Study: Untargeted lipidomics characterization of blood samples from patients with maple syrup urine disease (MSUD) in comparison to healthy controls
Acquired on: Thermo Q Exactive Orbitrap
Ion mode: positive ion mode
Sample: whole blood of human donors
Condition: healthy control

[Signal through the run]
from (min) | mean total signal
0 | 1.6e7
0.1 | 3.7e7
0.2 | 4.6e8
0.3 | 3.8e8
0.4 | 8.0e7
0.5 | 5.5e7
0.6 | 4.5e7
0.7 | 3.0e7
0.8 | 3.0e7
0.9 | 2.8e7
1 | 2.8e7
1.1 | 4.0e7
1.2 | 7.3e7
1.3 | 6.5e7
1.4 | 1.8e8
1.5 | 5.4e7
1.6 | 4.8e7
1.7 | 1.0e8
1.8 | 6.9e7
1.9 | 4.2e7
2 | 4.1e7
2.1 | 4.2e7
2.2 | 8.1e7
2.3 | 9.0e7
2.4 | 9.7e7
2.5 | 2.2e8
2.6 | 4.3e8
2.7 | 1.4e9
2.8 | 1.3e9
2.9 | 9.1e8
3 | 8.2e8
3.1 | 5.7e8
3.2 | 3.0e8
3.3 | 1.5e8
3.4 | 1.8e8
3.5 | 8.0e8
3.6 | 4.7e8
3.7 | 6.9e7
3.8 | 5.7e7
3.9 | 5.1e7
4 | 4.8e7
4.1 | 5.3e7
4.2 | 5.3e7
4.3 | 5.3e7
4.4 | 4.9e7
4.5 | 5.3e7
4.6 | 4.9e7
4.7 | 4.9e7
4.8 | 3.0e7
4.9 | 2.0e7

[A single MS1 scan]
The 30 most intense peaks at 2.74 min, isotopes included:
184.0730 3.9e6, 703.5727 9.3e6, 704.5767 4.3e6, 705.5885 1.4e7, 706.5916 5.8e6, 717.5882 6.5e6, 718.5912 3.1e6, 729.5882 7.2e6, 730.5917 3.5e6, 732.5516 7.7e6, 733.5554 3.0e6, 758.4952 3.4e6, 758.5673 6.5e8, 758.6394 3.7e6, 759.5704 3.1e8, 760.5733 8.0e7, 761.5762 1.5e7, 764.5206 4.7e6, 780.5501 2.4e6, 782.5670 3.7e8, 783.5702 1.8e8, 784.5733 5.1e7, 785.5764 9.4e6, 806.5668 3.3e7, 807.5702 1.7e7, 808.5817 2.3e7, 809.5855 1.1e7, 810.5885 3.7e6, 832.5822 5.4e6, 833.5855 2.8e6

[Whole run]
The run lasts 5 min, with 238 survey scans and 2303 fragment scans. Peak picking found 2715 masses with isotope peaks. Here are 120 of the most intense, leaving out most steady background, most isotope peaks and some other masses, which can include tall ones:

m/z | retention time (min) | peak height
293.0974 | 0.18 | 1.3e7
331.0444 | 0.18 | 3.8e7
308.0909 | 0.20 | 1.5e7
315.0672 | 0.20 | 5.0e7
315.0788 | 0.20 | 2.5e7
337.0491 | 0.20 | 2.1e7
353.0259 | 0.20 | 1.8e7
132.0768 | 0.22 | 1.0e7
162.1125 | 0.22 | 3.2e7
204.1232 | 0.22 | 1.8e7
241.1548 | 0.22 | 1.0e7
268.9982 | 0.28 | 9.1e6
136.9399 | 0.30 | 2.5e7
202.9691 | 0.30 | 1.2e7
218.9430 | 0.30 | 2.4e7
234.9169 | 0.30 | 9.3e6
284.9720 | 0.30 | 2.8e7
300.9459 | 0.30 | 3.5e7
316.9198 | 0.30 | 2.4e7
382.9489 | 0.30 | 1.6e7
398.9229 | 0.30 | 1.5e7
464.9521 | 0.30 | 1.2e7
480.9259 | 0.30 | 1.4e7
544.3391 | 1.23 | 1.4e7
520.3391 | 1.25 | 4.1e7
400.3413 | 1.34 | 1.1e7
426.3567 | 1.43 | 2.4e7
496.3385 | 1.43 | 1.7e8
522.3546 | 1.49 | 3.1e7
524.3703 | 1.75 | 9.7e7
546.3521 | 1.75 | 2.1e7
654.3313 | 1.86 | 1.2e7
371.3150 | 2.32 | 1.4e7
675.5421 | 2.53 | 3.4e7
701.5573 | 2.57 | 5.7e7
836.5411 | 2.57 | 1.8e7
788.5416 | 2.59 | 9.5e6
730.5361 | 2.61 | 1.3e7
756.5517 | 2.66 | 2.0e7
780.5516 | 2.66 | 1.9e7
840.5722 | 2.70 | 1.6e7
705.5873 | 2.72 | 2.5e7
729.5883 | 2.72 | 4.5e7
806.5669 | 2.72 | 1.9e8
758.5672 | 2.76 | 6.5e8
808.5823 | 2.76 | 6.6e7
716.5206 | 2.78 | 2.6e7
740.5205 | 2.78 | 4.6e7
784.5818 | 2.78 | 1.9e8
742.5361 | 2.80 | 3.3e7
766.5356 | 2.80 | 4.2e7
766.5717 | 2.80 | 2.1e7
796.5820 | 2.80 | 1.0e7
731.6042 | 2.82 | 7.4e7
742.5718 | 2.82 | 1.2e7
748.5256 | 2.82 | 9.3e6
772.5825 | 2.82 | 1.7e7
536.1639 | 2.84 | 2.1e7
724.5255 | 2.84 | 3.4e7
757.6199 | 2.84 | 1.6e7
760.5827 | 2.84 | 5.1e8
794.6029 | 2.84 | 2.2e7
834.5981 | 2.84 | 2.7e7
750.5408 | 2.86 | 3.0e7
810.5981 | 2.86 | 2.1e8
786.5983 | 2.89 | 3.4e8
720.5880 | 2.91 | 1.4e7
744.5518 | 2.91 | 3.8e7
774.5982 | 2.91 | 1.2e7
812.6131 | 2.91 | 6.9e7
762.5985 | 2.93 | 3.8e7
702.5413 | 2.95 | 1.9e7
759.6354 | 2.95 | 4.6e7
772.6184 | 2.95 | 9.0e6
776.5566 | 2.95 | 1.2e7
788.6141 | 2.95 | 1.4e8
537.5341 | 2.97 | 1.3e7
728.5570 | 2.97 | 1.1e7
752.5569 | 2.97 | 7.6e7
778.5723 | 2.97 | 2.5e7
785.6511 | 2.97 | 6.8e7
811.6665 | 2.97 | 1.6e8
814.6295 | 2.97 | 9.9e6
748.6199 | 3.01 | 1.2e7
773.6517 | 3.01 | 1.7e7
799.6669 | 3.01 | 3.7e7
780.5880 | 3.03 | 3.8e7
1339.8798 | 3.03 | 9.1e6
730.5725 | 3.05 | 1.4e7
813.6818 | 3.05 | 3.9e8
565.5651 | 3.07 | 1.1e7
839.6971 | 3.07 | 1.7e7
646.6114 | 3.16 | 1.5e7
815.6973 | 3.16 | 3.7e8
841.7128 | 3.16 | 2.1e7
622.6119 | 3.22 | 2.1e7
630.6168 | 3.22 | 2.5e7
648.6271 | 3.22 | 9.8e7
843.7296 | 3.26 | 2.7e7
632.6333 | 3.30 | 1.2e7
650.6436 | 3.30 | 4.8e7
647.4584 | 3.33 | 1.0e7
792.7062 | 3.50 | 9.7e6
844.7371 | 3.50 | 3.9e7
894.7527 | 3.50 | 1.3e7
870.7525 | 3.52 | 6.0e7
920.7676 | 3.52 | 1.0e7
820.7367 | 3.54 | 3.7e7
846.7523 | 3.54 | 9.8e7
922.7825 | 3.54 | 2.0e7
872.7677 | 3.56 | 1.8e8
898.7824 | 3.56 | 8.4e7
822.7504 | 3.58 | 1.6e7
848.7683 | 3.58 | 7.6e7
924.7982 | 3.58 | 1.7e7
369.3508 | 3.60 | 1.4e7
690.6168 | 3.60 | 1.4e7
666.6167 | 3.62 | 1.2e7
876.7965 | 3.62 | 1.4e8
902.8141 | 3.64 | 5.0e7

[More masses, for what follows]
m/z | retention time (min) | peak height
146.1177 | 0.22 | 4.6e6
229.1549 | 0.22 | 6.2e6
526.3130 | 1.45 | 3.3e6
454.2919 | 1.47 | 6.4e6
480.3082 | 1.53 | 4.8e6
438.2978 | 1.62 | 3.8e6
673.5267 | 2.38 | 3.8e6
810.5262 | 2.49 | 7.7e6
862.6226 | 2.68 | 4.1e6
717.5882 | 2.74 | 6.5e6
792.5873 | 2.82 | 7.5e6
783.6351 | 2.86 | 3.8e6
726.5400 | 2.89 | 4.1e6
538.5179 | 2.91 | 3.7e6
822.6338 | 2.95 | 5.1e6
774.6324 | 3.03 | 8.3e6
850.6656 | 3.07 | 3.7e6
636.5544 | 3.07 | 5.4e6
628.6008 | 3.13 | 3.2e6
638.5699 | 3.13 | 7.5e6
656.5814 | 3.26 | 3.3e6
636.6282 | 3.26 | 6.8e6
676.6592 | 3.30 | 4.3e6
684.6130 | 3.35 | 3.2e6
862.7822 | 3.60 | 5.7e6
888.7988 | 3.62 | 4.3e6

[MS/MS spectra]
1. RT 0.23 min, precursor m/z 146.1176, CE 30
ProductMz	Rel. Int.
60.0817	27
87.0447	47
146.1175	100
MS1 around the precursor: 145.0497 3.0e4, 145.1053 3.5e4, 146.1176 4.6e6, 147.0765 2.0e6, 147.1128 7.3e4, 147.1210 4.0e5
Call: Tentatively Deoxycarnitine, C[N+](C)(C)CCCC(=O)O (C7H16NO2, [M]+). Estimated probability 0.67.
Candidates for C7H16NO2 [M]+, with the chance of each:
- Deoxycarnitine, C[N+](C)(C)CCCC(=O)O: 67%
- Acetylcholine, CC(=O)OCC[N+](C)(C)C: 16%
- other: 17%
Annotated peaks:
- 146.1175 C7H16NO2+ precursor
- 87.0447 C4H7O2+
- 60.0817 C3H10N+

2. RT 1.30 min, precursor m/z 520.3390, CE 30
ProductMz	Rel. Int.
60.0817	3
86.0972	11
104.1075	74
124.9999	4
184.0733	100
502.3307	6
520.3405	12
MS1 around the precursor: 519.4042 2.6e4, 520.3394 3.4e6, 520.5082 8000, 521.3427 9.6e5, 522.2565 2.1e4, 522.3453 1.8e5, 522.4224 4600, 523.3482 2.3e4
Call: Lipid: LPC 18:2 (C26H50NO7P, [M+H]+).
Annotated peaks:
- 520.3405 C26H51NO7P+ precursor
- 502.3307 C26H49NO6P+
- 184.0733 C5H15NO4P+
- 124.9999 C2H6O4P+
- 104.1075 C5H14NO+
- 86.0972 C5H12N+

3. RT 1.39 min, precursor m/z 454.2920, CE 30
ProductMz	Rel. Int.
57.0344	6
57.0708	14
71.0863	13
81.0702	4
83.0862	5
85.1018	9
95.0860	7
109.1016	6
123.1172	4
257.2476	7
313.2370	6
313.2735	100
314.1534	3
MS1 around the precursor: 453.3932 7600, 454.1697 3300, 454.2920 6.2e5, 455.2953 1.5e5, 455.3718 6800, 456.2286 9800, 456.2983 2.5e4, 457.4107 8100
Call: Level 3: LPE 16:0 | C21H44NO7P | [M+H]+.
Annotated peaks:
- 257.2476 C16H33O2+
- 109.1016 C8H13+
- 95.0860 C7H11+
- 85.1018 C6H13+
- 83.0862 C6H11+
- 71.0863 C5H11+
- 57.0708 C4H9+
- 57.0344 C3H5O+

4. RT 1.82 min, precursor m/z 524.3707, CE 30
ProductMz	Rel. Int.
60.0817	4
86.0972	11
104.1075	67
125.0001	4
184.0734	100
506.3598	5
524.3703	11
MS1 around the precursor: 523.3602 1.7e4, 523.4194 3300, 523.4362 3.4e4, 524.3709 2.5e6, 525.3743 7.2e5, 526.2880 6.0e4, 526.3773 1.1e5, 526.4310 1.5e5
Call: LPC 18:0, C26H54NO7P, [M+H]+; lysophosphatidylcholine by its class-specific fragments.
Annotated peaks:
- 524.3703 C26H55NO7P+ precursor
- 184.0734 C5H15NO4P+
- 104.1075 C5H14NO+
- 86.0972 C5H12N+

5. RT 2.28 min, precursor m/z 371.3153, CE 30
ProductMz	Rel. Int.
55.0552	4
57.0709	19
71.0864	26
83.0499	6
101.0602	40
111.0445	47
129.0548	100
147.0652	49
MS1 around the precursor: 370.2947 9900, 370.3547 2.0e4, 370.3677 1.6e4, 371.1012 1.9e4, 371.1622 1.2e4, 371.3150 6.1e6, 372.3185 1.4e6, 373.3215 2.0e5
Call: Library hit: Di(2-ethylhexyl) adipate; C22H42O4; [M+H]+; CCCCC(CC)COC(=O)CCCCC(=O)OCC(CC)CCCC. Class: Lipids and lipid-like molecules > Fatty Acyls.
Annotated peaks:
- 147.0652 C6H11O4+
- 129.0548 C6H9O3+
- 111.0445 C6H7O2+
- 101.0602 C5H9O2+
- 83.0499 C5H7O+
- 71.0864 C5H11+
- 57.0709 C4H9+ (*CCCC)
- 55.0552 C4H7+

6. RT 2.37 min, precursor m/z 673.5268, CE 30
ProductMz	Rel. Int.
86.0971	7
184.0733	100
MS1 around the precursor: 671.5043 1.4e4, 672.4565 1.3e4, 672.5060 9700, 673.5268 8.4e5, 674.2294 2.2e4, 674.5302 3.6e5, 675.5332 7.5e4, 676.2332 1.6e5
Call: Level 3: SM 32:2;O2 | C37H73N2O6P | [M+H]+. Only the total of carbons and double bonds is known.
Annotated peaks:
- 184.0733 C5H15NO4P+
- 86.0971 C5H12N+

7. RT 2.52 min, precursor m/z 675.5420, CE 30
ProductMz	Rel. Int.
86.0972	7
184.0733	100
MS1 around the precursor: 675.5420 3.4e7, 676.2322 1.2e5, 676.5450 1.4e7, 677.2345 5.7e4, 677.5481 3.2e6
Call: SM 32:1;O2, C37H75N2O6P, [M+H]+; sphingomyelin by its class-specific fragments.
Annotated peaks:
- 184.0733 C5H15NO4P+
- 86.0972 C5H12N+

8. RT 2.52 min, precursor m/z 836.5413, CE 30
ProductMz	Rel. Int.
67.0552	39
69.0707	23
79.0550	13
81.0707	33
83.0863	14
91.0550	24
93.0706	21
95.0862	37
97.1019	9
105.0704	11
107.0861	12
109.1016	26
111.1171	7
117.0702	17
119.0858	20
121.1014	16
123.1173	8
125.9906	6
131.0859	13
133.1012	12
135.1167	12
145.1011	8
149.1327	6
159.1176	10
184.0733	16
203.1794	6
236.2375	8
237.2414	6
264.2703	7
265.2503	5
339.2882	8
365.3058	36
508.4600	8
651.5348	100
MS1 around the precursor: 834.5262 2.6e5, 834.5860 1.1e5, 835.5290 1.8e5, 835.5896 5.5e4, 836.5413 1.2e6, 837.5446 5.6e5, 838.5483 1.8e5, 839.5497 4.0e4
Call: Fragments are those of a phosphatidylserine. Mass fits PS 40:6, C46H78NO10P, as [M+H]+.
Annotated peaks:
- 365.3058 C23H41O3+
- 264.2703 C18H34N+
- 236.2375 C16H30N+
- 203.1794 C15H23+
- 159.1176 C12H15+
- 149.1327 C11H17+
- 145.1011 C11H13+
- 135.1167 C10H15+
- 133.1012 C10H13+
- 131.0859 C10H11+
- 123.1173 C9H15+
- 121.1014 C9H13+
- 119.0858 C9H11+
- 117.0702 C9H9+
- 111.1171 C8H15+
- 109.1016 C8H13+
- 107.0861 C8H11+
- 105.0704 C8H9+
- 97.1019 C7H13+
- 95.0862 C7H11+
- 93.0706 C7H9+
- 91.0550 C7H7+
- 83.0863 C6H11+
- 81.0707 C6H9+
- 79.0550 C6H7+
- 69.0707 C5H9+
- 67.0552 C5H7+

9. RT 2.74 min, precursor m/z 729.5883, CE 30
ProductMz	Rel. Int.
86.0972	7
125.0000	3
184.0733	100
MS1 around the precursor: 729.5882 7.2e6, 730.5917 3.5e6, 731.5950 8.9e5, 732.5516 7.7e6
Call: Fragments are those of a sphingomyelin. Mass fits SM 36:2;O2, C41H81N2O6P, as [M+H]+.
Annotated peaks:
- 184.0733 C5H15NO4P+
- 86.0972 C5H12N+

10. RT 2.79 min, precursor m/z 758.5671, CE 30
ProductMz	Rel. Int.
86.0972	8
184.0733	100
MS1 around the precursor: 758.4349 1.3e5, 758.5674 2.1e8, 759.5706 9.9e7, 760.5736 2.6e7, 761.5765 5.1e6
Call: Lipid PC 34:2 (C42H80NO8P, [M+H]+); chains and positions are not fixed. Estimated probability 0.97.
Annotated peaks:
- 184.0733 C5H15NO4P+
- 86.0972 C5H12N+

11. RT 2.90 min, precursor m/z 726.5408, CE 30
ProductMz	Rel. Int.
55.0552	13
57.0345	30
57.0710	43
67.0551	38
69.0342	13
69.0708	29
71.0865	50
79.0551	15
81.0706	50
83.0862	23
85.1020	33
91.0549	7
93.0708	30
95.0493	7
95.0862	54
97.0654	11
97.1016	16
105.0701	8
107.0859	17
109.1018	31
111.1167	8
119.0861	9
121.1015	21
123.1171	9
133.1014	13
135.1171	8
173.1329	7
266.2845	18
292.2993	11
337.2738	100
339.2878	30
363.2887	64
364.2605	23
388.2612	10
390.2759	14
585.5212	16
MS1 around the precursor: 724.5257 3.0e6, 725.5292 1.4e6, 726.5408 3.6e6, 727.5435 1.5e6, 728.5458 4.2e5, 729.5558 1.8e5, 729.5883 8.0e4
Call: Lipid PE O-36:4 (C41H76NO7P, [M+H]+); chains and positions are not fixed. Estimated probability 0.91.
Annotated peaks:
- 388.2612 C20H39NO4P+
- 337.2738 C21H37O3+
- 266.2845 C18H36N+
- 173.1329 C13H17+
- 135.1171 C10H15+
- 133.1014 C10H13+
- 123.1171 C9H15+
- 121.1015 C9H13+
- 119.0861 C9H11+
- 111.1167 C8H15+
- 109.1018 C8H13+
- 107.0859 C8H11+
- 105.0701 C8H9+
- 97.1016 C7H13+
- 97.0654 C6H9O+
- 95.0862 C7H11+
- 95.0493 C6H7O+
- 93.0708 C7H9+
- 91.0549 C7H7+
- 85.1020 C6H13+
- 83.0862 C6H11+
- 81.0706 C6H9+
- 79.0551 C6H7+
- 71.0865 C5H11+
- 69.0708 C5H9+
- 69.0342 C4H5O+
- 67.0551 C5H7+
- 57.0710 C4H9+
- 57.0345 C3H5O+
- 55.0552 C4H7+

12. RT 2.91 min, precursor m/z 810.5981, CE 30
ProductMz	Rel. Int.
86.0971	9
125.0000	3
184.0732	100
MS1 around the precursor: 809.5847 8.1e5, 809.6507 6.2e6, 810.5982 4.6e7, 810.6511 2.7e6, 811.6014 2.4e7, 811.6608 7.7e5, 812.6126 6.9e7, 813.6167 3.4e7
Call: Fragments are those of a phosphatidylcholine. Mass fits PC 38:4, C46H84NO8P, as [M+H]+.
Annotated peaks:
- 184.0732 C5H15NO4P+
- 86.0971 C5H12N+

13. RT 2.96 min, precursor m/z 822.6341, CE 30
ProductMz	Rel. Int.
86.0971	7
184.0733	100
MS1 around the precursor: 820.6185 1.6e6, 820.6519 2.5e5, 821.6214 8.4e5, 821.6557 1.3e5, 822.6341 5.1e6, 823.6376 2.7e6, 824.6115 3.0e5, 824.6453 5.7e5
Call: [M+H]+ of PC O-40:5, C48H88NO7P (rule-based lipid annotation).
Annotated peaks:
- 184.0733 C5H15NO4P+
- 86.0971 C5H12N+

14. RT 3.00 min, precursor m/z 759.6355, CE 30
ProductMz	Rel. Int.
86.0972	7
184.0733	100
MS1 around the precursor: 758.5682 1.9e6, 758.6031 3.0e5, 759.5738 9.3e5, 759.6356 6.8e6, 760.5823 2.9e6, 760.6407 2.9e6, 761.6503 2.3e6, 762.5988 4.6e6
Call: SM 38:1;O2, C43H87N2O6P, [M+H]+; sphingomyelin by its class-specific fragments. Sum composition; the individual chains are not resolved.
Annotated peaks:
- 184.0733 C5H15NO4P+
- 86.0972 C5H12N+

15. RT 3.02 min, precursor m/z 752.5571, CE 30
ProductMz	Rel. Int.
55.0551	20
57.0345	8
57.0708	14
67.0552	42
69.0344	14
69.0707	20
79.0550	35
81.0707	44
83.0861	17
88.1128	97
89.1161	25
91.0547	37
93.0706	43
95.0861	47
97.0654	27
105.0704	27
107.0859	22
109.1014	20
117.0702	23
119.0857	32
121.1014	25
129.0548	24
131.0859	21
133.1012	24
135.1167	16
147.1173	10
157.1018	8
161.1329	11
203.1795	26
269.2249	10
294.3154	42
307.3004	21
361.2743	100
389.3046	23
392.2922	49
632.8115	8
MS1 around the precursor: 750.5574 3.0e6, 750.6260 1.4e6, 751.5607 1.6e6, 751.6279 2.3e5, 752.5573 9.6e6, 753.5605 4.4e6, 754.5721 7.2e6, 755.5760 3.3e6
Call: Tentative: PE O-38:5 (C43H78NO7P, [M+H]+). Class: ether phosphatidylethanolamine.
Annotated peaks:
- 392.2922 C24H40O4+•
- 361.2743 C23H37O3+
- 307.3004 C21H39O+
- 203.1795 C15H23+
- 161.1329 C12H17+
- 157.1018 C12H13+
- 147.1173 C11H15+
- 135.1167 C10H15+
- 133.1012 C10H13+
- 131.0859 C10H11+
- 129.0548 C6H9O3+
- 121.1014 C9H13+
- 119.0857 C9H11+
- 117.0702 C9H9+
- 109.1014 C8H13+
- 107.0859 C8H11+
- 105.0704 C8H9+
- 97.0654 C6H9O+
- 95.0861 C7H11+
- 93.0706 C7H9+
- 91.0547 C7H7+

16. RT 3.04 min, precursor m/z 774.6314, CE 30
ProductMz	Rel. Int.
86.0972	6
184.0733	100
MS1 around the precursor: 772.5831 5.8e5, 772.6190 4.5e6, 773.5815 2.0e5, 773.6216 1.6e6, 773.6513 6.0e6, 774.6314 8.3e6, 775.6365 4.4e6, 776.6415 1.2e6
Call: Lipid: PC O-36:1 (C44H88NO7P, [M+H]+).
Annotated peaks:
- 184.0733 C5H15NO4P+
- 86.0972 C5H12N+

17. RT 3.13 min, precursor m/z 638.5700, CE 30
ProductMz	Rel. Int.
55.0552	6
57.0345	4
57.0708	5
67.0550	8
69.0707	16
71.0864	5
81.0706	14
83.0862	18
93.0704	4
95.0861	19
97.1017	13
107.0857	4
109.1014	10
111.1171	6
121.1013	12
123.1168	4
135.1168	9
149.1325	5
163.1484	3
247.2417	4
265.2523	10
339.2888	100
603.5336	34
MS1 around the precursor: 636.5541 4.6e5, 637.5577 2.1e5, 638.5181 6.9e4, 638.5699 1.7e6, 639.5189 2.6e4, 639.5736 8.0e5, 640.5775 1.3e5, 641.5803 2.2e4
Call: Level 3: DG 18:1_18:1 | C39H72O5 | [M+NH4]+.
Annotated peaks:
- 149.1325 C11H17+
- 135.1168 C10H15+
- 123.1168 C9H15+
- 121.1013 C9H13+
- 111.1171 C8H15+
- 109.1014 C8H13+
- 97.1017 C7H13+
- 95.0861 C7H11+
- 83.0862 C6H11+
- 81.0706 C6H9+
- 71.0864 C5H11+
- 69.0707 C5H9+
- 67.0550 C5H7+
- 57.0708 C4H9+
- 55.0552 C4H7+

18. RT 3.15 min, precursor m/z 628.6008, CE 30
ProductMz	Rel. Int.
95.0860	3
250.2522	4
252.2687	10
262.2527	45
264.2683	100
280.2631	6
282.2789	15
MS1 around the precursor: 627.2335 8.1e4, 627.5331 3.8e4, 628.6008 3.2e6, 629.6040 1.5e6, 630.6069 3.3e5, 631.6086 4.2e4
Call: Lipid: Cer 42:3;O2 (C42H79NO3, [M+H-H2O]+). Only the total of carbons and double bonds is known.
Annotated peaks:
- 252.2687 C17H34N+

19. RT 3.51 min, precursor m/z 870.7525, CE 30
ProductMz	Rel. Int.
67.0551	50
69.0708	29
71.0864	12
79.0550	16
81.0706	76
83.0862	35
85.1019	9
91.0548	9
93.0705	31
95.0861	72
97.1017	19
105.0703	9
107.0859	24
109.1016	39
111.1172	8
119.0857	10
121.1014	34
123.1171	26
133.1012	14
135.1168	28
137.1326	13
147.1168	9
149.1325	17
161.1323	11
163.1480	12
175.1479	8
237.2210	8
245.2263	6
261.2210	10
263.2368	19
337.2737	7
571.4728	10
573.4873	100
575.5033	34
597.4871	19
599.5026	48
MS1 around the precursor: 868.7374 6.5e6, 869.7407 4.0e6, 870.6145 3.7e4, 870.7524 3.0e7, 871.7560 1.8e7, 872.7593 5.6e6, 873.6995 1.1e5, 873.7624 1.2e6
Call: triacylglycerol; TG 52:5; C55H96O6; [M+NH4]+.
Annotated peaks:
- 575.5033 C37H67O4+
- 571.4728 C37H63O4+
- 337.2737 C21H37O3+
- 163.1480 C12H19+
- 161.1323 C12H17+
- 149.1325 C11H17+
- 147.1168 C11H15+
- 137.1326 C10H17+
- 135.1168 C10H15+
- 133.1012 C10H13+
- 123.1171 C9H15+
- 121.1014 C9H13+
- 119.0857 C9H11+
- 111.1172 C8H15+
- 109.1016 C8H13+
- 107.0859 C8H11+
- 105.0703 C8H9+
- 97.1017 C7H13+
- 95.0861 C7H11+
- 93.0705 C7H9+
- 91.0548 C7H7+
- 85.1019 C6H13+
- 83.0862 C6H11+
- 81.0706 C6H9+
- 79.0550 C6H7+
- 71.0864 C5H11+
- 69.0708 C5H9+
- 67.0551 C5H7+

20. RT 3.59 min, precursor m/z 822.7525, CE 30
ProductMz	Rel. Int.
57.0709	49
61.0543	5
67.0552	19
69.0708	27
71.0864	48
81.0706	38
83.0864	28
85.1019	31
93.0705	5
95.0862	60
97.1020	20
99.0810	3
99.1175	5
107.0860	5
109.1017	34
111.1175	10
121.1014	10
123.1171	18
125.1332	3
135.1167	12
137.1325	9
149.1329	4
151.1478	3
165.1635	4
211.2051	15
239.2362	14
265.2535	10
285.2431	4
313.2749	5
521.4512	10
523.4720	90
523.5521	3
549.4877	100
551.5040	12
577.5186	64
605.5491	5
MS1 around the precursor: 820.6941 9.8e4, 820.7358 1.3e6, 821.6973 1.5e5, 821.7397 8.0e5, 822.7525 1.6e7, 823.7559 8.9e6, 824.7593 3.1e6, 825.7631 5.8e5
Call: Level 3: TG 48:1 | C51H96O6 | [M+NH4]+.
Annotated peaks:
- 551.5040 C35H67O4+
- 549.4877 C35H65O4+
- 523.4720 C33H63O4+
- 313.2749 C19H37O3+
- 285.2431 C17H33O3+
- 265.2535 C18H33O+
- 149.1329 C11H17+
- 137.1325 C10H17+
- 135.1167 C10H15+
- 123.1171 C9H15+
- 121.1014 C9H13+
- 111.1175 C8H15+
- 109.1017 C8H13+
- 107.0860 C8H11+
- 99.1175 C7H15+
- 97.1020 C7H13+
- 95.0862 C7H11+
- 93.0705 C7H9+
- 85.1019 C6H13+
- 83.0864 C6H11+
- 81.0706 C6H9+
- 71.0864 C5H11+
- 69.0708 C5H9+
- 67.0552 C5H7+
- 57.0709 C4H9+

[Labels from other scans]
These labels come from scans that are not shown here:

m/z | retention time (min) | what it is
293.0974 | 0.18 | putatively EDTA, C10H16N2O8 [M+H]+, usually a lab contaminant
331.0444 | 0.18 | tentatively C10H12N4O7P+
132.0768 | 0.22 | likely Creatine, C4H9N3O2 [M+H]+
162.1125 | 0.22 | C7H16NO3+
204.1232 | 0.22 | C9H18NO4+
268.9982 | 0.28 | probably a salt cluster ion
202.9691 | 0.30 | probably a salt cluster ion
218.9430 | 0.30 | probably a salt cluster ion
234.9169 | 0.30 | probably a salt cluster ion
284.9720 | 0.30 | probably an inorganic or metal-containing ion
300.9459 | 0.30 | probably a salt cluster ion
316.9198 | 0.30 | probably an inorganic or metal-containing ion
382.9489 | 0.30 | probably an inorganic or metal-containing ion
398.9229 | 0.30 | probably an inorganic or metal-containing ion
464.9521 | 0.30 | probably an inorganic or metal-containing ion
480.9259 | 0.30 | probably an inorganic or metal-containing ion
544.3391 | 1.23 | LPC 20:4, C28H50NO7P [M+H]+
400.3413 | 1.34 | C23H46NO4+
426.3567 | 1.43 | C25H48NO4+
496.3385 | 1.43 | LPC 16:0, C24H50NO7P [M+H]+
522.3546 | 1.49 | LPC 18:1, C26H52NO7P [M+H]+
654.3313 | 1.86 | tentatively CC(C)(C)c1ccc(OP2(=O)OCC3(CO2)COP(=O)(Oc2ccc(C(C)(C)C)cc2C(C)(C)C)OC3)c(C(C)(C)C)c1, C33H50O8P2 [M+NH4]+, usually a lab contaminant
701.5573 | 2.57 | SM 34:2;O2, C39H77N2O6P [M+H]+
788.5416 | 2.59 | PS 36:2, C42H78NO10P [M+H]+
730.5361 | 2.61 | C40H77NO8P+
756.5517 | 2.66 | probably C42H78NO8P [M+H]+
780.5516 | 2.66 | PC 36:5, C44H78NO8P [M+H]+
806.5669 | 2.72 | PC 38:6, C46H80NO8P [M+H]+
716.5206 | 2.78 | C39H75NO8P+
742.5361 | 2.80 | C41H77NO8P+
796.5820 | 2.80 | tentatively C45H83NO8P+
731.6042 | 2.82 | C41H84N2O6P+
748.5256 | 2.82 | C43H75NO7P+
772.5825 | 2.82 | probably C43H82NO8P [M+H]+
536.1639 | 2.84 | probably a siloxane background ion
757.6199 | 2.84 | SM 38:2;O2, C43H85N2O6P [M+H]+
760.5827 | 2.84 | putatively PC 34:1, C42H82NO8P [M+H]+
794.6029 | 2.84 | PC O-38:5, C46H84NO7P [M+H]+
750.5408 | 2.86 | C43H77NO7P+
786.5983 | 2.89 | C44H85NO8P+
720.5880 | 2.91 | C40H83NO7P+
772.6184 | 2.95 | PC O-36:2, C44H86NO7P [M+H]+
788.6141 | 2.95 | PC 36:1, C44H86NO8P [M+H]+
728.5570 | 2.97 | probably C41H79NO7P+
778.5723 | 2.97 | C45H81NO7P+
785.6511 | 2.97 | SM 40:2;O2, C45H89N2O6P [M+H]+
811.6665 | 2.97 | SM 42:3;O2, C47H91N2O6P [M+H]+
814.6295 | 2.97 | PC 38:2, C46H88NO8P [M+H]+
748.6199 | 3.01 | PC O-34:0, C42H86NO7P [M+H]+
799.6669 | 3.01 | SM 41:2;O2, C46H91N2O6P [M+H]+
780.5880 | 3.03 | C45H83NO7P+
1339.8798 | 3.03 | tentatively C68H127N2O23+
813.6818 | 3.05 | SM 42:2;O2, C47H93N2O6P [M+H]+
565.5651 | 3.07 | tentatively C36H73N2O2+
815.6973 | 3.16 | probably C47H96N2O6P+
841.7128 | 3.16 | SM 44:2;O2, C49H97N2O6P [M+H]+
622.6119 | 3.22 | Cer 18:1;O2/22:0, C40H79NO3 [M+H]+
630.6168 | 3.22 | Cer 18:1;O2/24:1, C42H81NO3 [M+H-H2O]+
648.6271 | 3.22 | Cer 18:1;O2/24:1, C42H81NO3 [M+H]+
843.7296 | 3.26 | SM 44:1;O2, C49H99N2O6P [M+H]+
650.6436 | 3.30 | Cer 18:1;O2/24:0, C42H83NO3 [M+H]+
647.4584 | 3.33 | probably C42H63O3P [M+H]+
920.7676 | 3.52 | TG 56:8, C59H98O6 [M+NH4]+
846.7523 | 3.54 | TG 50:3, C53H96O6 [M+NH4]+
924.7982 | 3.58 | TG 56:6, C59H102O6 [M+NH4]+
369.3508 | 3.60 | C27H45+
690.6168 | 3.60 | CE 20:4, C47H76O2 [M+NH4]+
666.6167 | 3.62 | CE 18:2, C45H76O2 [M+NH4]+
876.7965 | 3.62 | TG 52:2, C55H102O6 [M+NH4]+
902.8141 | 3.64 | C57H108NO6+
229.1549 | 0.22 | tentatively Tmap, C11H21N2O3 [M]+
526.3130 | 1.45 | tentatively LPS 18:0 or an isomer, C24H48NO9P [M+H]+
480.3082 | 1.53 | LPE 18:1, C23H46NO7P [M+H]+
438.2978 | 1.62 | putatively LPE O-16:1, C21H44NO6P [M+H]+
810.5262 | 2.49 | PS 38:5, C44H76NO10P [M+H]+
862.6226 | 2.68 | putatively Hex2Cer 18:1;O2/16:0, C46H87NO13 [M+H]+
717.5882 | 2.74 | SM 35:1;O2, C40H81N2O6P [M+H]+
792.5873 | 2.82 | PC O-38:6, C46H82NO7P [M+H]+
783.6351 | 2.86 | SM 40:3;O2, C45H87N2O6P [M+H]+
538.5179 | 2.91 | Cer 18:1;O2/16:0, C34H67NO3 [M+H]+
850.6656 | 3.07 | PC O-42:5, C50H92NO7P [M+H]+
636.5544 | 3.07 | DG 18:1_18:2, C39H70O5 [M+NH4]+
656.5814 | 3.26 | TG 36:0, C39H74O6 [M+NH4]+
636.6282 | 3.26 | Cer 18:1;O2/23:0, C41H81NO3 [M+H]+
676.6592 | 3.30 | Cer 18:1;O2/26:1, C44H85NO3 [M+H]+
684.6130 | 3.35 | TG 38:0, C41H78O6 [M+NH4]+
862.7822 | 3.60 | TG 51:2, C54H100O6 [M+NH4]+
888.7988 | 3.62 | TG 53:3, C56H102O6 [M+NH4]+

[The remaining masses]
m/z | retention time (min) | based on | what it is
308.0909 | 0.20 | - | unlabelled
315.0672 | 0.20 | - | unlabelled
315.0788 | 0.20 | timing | probably [M+Na]+ of the molecule that gives 293.0974 (putatively EDTA), usually a lab contaminant
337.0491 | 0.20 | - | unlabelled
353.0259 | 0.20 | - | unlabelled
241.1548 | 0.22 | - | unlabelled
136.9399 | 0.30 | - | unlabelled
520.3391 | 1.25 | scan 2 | LPC 18:2, C26H50NO7P [M+H]+
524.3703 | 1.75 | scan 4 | LPC 18:0, C26H54NO7P [M+H]+
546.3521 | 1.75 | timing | probably [M+Na]+ of the molecule that gives 524.3703 (LPC 18:0)
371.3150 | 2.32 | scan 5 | putatively Di(2-ethylhexyl) adipate, C22H42O4 [M+H]+, usually a lab contaminant
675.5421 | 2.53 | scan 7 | SM 32:1;O2, C37H75N2O6P [M+H]+
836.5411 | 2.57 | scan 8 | PS 40:6, C46H78NO10P [M+H]+
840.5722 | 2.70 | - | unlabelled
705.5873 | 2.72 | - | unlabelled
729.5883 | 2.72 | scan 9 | SM 36:2;O2, C41H81N2O6P [M+H]+
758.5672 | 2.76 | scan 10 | PC 34:2, C42H80NO8P [M+H]+
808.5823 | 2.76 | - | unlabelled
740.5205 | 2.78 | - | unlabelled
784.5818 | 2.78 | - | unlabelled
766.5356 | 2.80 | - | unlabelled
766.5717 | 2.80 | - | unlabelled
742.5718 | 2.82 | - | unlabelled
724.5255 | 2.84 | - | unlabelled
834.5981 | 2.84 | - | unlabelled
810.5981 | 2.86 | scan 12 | PC 38:4, C46H84NO8P [M+H]+
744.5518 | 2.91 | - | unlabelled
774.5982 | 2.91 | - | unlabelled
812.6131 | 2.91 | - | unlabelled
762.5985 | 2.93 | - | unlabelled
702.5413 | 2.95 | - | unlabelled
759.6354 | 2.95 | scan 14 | SM 38:1;O2, C43H87N2O6P [M+H]+
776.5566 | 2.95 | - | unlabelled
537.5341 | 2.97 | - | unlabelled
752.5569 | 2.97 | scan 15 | tentatively PE O-38:5 or an isomer, C43H78NO7P [M+H]+
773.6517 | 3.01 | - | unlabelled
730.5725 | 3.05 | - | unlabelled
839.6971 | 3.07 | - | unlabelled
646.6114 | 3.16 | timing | probably [M+H]+ of the molecule that gives 628.6008 (Cer 42:3;O2)
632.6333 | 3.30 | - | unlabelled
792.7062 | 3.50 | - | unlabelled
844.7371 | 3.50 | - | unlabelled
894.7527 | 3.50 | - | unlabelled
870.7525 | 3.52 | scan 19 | TG 52:5, C55H96O6 [M+NH4]+
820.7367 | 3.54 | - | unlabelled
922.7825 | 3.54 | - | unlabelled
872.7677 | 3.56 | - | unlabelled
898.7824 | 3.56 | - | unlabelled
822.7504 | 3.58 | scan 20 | TG 48:1, C51H96O6 [M+NH4]+
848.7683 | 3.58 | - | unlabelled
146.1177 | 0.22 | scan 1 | tentatively Deoxycarnitine, C7H16NO2 [M]+
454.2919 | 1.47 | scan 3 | LPE 16:0, C21H44NO7P [M+H]+
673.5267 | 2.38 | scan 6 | SM 32:2;O2, C37H73N2O6P [M+H]+
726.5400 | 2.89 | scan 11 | PE O-36:4, C41H76NO7P [M+H]+
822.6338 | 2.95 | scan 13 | PC O-40:5, C48H88NO7P [M+H]+
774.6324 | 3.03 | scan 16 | PC O-36:1, C44H88NO7P [M+H]+
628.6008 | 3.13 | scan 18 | Cer 42:3;O2, C42H79NO3 [M+H-H2O]+
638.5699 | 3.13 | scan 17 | DG 18:1_18:1, C39H72O5 [M+NH4]+

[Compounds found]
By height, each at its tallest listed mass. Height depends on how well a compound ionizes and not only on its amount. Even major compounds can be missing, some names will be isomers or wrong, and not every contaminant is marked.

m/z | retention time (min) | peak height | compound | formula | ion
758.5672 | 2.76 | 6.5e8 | PC 34:2 | C42H80NO8P | [M+H]+
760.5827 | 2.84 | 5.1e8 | putatively PC 34:1 | C42H82NO8P | [M+H]+
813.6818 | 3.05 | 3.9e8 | SM 42:2;O2 | C47H93N2O6P | [M+H]+
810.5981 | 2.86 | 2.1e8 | PC 38:4 | C46H84NO8P | [M+H]+
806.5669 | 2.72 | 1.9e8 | PC 38:6 | C46H80NO8P | [M+H]+
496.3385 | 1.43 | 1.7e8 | LPC 16:0 | C24H50NO7P | [M+H]+
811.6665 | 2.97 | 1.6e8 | SM 42:3;O2 | C47H91N2O6P | [M+H]+
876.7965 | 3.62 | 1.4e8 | TG 52:2 | C55H102O6 | [M+NH4]+
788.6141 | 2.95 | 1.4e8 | PC 36:1 | C44H86NO8P | [M+H]+
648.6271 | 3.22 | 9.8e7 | Cer 18:1;O2/24:1 | C42H81NO3 | [M+H]+
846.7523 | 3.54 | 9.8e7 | TG 50:3 | C53H96O6 | [M+NH4]+
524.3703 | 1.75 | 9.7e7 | LPC 18:0 | C26H54NO7P | [M+H]+
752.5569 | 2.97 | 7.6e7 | tentatively PE O-38:5 or an isomer | C43H78NO7P | [M+H]+
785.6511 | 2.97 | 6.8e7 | SM 40:2;O2 | C45H89N2O6P | [M+H]+
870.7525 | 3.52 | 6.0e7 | TG 52:5 | C55H96O6 | [M+NH4]+
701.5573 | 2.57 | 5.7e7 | SM 34:2;O2 | C39H77N2O6P | [M+H]+
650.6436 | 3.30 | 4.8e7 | Cer 18:1;O2/24:0 | C42H83NO3 | [M+H]+
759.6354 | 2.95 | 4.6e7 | SM 38:1;O2 | C43H87N2O6P | [M+H]+
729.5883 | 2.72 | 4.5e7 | SM 36:2;O2 | C41H81N2O6P | [M+H]+
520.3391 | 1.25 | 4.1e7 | LPC 18:2 | C26H50NO7P | [M+H]+
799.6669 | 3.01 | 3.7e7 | SM 41:2;O2 | C46H91N2O6P | [M+H]+
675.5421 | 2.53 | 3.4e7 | SM 32:1;O2 | C37H75N2O6P | [M+H]+
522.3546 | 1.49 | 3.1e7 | LPC 18:1 | C26H52NO7P | [M+H]+
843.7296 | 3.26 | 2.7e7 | SM 44:1;O2 | C49H99N2O6P | [M+H]+
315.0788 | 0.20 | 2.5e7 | putatively EDTA, usually a lab contaminant | C10H16N2O8 | probably [M+Na]+
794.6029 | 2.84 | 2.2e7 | PC O-38:5 | C46H84NO7P | [M+H]+
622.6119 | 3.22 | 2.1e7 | Cer 18:1;O2/22:0 | C40H79NO3 | [M+H]+
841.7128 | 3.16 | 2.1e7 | SM 44:2;O2 | C49H97N2O6P | [M+H]+
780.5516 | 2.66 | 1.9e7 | PC 36:5 | C44H78NO8P | [M+H]+
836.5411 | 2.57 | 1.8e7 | PS 40:6 | C46H78NO10P | [M+H]+
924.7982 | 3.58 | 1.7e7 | TG 56:6 | C59H102O6 | [M+NH4]+
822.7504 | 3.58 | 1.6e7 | TG 48:1 | C51H96O6 | [M+NH4]+
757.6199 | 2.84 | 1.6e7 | SM 38:2;O2 | C43H85N2O6P | [M+H]+
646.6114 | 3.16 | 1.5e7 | Cer 42:3;O2 | C42H79NO3 | probably [M+H]+
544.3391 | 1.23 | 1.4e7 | LPC 20:4 | C28H50NO7P | [M+H]+
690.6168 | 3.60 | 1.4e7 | CE 20:4 | C47H76O2 | [M+NH4]+
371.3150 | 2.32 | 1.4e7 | putatively Di(2-ethylhexyl) adipate, usually a lab contaminant | C22H42O4 | [M+H]+
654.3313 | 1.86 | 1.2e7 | tentatively CC(C)(C)c1ccc(OP2(=O)OCC3(CO2)COP(=O)(Oc2ccc(C(C)(C)C)cc2C(C)(C)C)OC3)c(C(C)(C)C)c1, usually a lab contaminant | C33H50O8P2 | [M+NH4]+
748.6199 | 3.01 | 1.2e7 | PC O-34:0 | C42H86NO7P | [M+H]+
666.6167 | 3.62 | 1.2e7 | CE 18:2 | C45H76O2 | [M+NH4]+
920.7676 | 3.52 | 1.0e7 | TG 56:8 | C59H98O6 | [M+NH4]+
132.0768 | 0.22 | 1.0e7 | likely Creatine | C4H9N3O2 | [M+H]+
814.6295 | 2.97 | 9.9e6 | PC 38:2 | C46H88NO8P | [M+H]+
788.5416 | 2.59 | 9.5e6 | PS 36:2 | C42H78NO10P | [M+H]+
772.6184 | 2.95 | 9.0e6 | PC O-36:2 | C44H86NO7P | [M+H]+
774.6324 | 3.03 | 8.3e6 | PC O-36:1 | C44H88NO7P | [M+H]+
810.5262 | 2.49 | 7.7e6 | PS 38:5 | C44H76NO10P | [M+H]+
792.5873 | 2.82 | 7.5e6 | PC O-38:6 | C46H82NO7P | [M+H]+
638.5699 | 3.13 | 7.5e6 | DG 18:1_18:1 | C39H72O5 | [M+NH4]+
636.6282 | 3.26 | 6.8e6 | Cer 18:1;O2/23:0 | C41H81NO3 | [M+H]+
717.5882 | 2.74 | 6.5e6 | SM 35:1;O2 | C40H81N2O6P | [M+H]+
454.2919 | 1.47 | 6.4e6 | LPE 16:0 | C21H44NO7P | [M+H]+
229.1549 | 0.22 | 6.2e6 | tentatively Tmap | C11H21N2O3 | [M]+
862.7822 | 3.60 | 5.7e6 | TG 51:2 | C54H100O6 | [M+NH4]+
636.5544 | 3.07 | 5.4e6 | DG 18:1_18:2 | C39H70O5 | [M+NH4]+
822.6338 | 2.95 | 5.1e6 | PC O-40:5 | C48H88NO7P | [M+H]+
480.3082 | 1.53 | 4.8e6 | LPE 18:1 | C23H46NO7P | [M+H]+
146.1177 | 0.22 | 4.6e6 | tentatively Deoxycarnitine | C7H16NO2 | [M]+
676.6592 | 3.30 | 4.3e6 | Cer 18:1;O2/26:1 | C44H85NO3 | [M+H]+
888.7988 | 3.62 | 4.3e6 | TG 53:3 | C56H102O6 | [M+NH4]+
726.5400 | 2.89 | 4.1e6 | PE O-36:4 | C41H76NO7P | [M+H]+
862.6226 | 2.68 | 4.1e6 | putatively Hex2Cer 18:1;O2/16:0 | C46H87NO13 | [M+H]+
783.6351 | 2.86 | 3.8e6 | SM 40:3;O2 | C45H87N2O6P | [M+H]+
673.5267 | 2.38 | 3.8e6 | SM 32:2;O2 | C37H73N2O6P | [M+H]+
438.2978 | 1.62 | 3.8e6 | putatively LPE O-16:1 | C21H44NO6P | [M+H]+
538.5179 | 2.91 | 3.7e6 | Cer 18:1;O2/16:0 | C34H67NO3 | [M+H]+
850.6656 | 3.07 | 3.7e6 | PC O-42:5 | C50H92NO7P | [M+H]+
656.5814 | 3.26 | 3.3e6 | TG 36:0 | C39H74O6 | [M+NH4]+
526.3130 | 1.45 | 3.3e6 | tentatively LPS 18:0 or an isomer | C24H48NO9P | [M+H]+
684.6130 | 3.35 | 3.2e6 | TG 38:0 | C41H78O6 | [M+NH4]+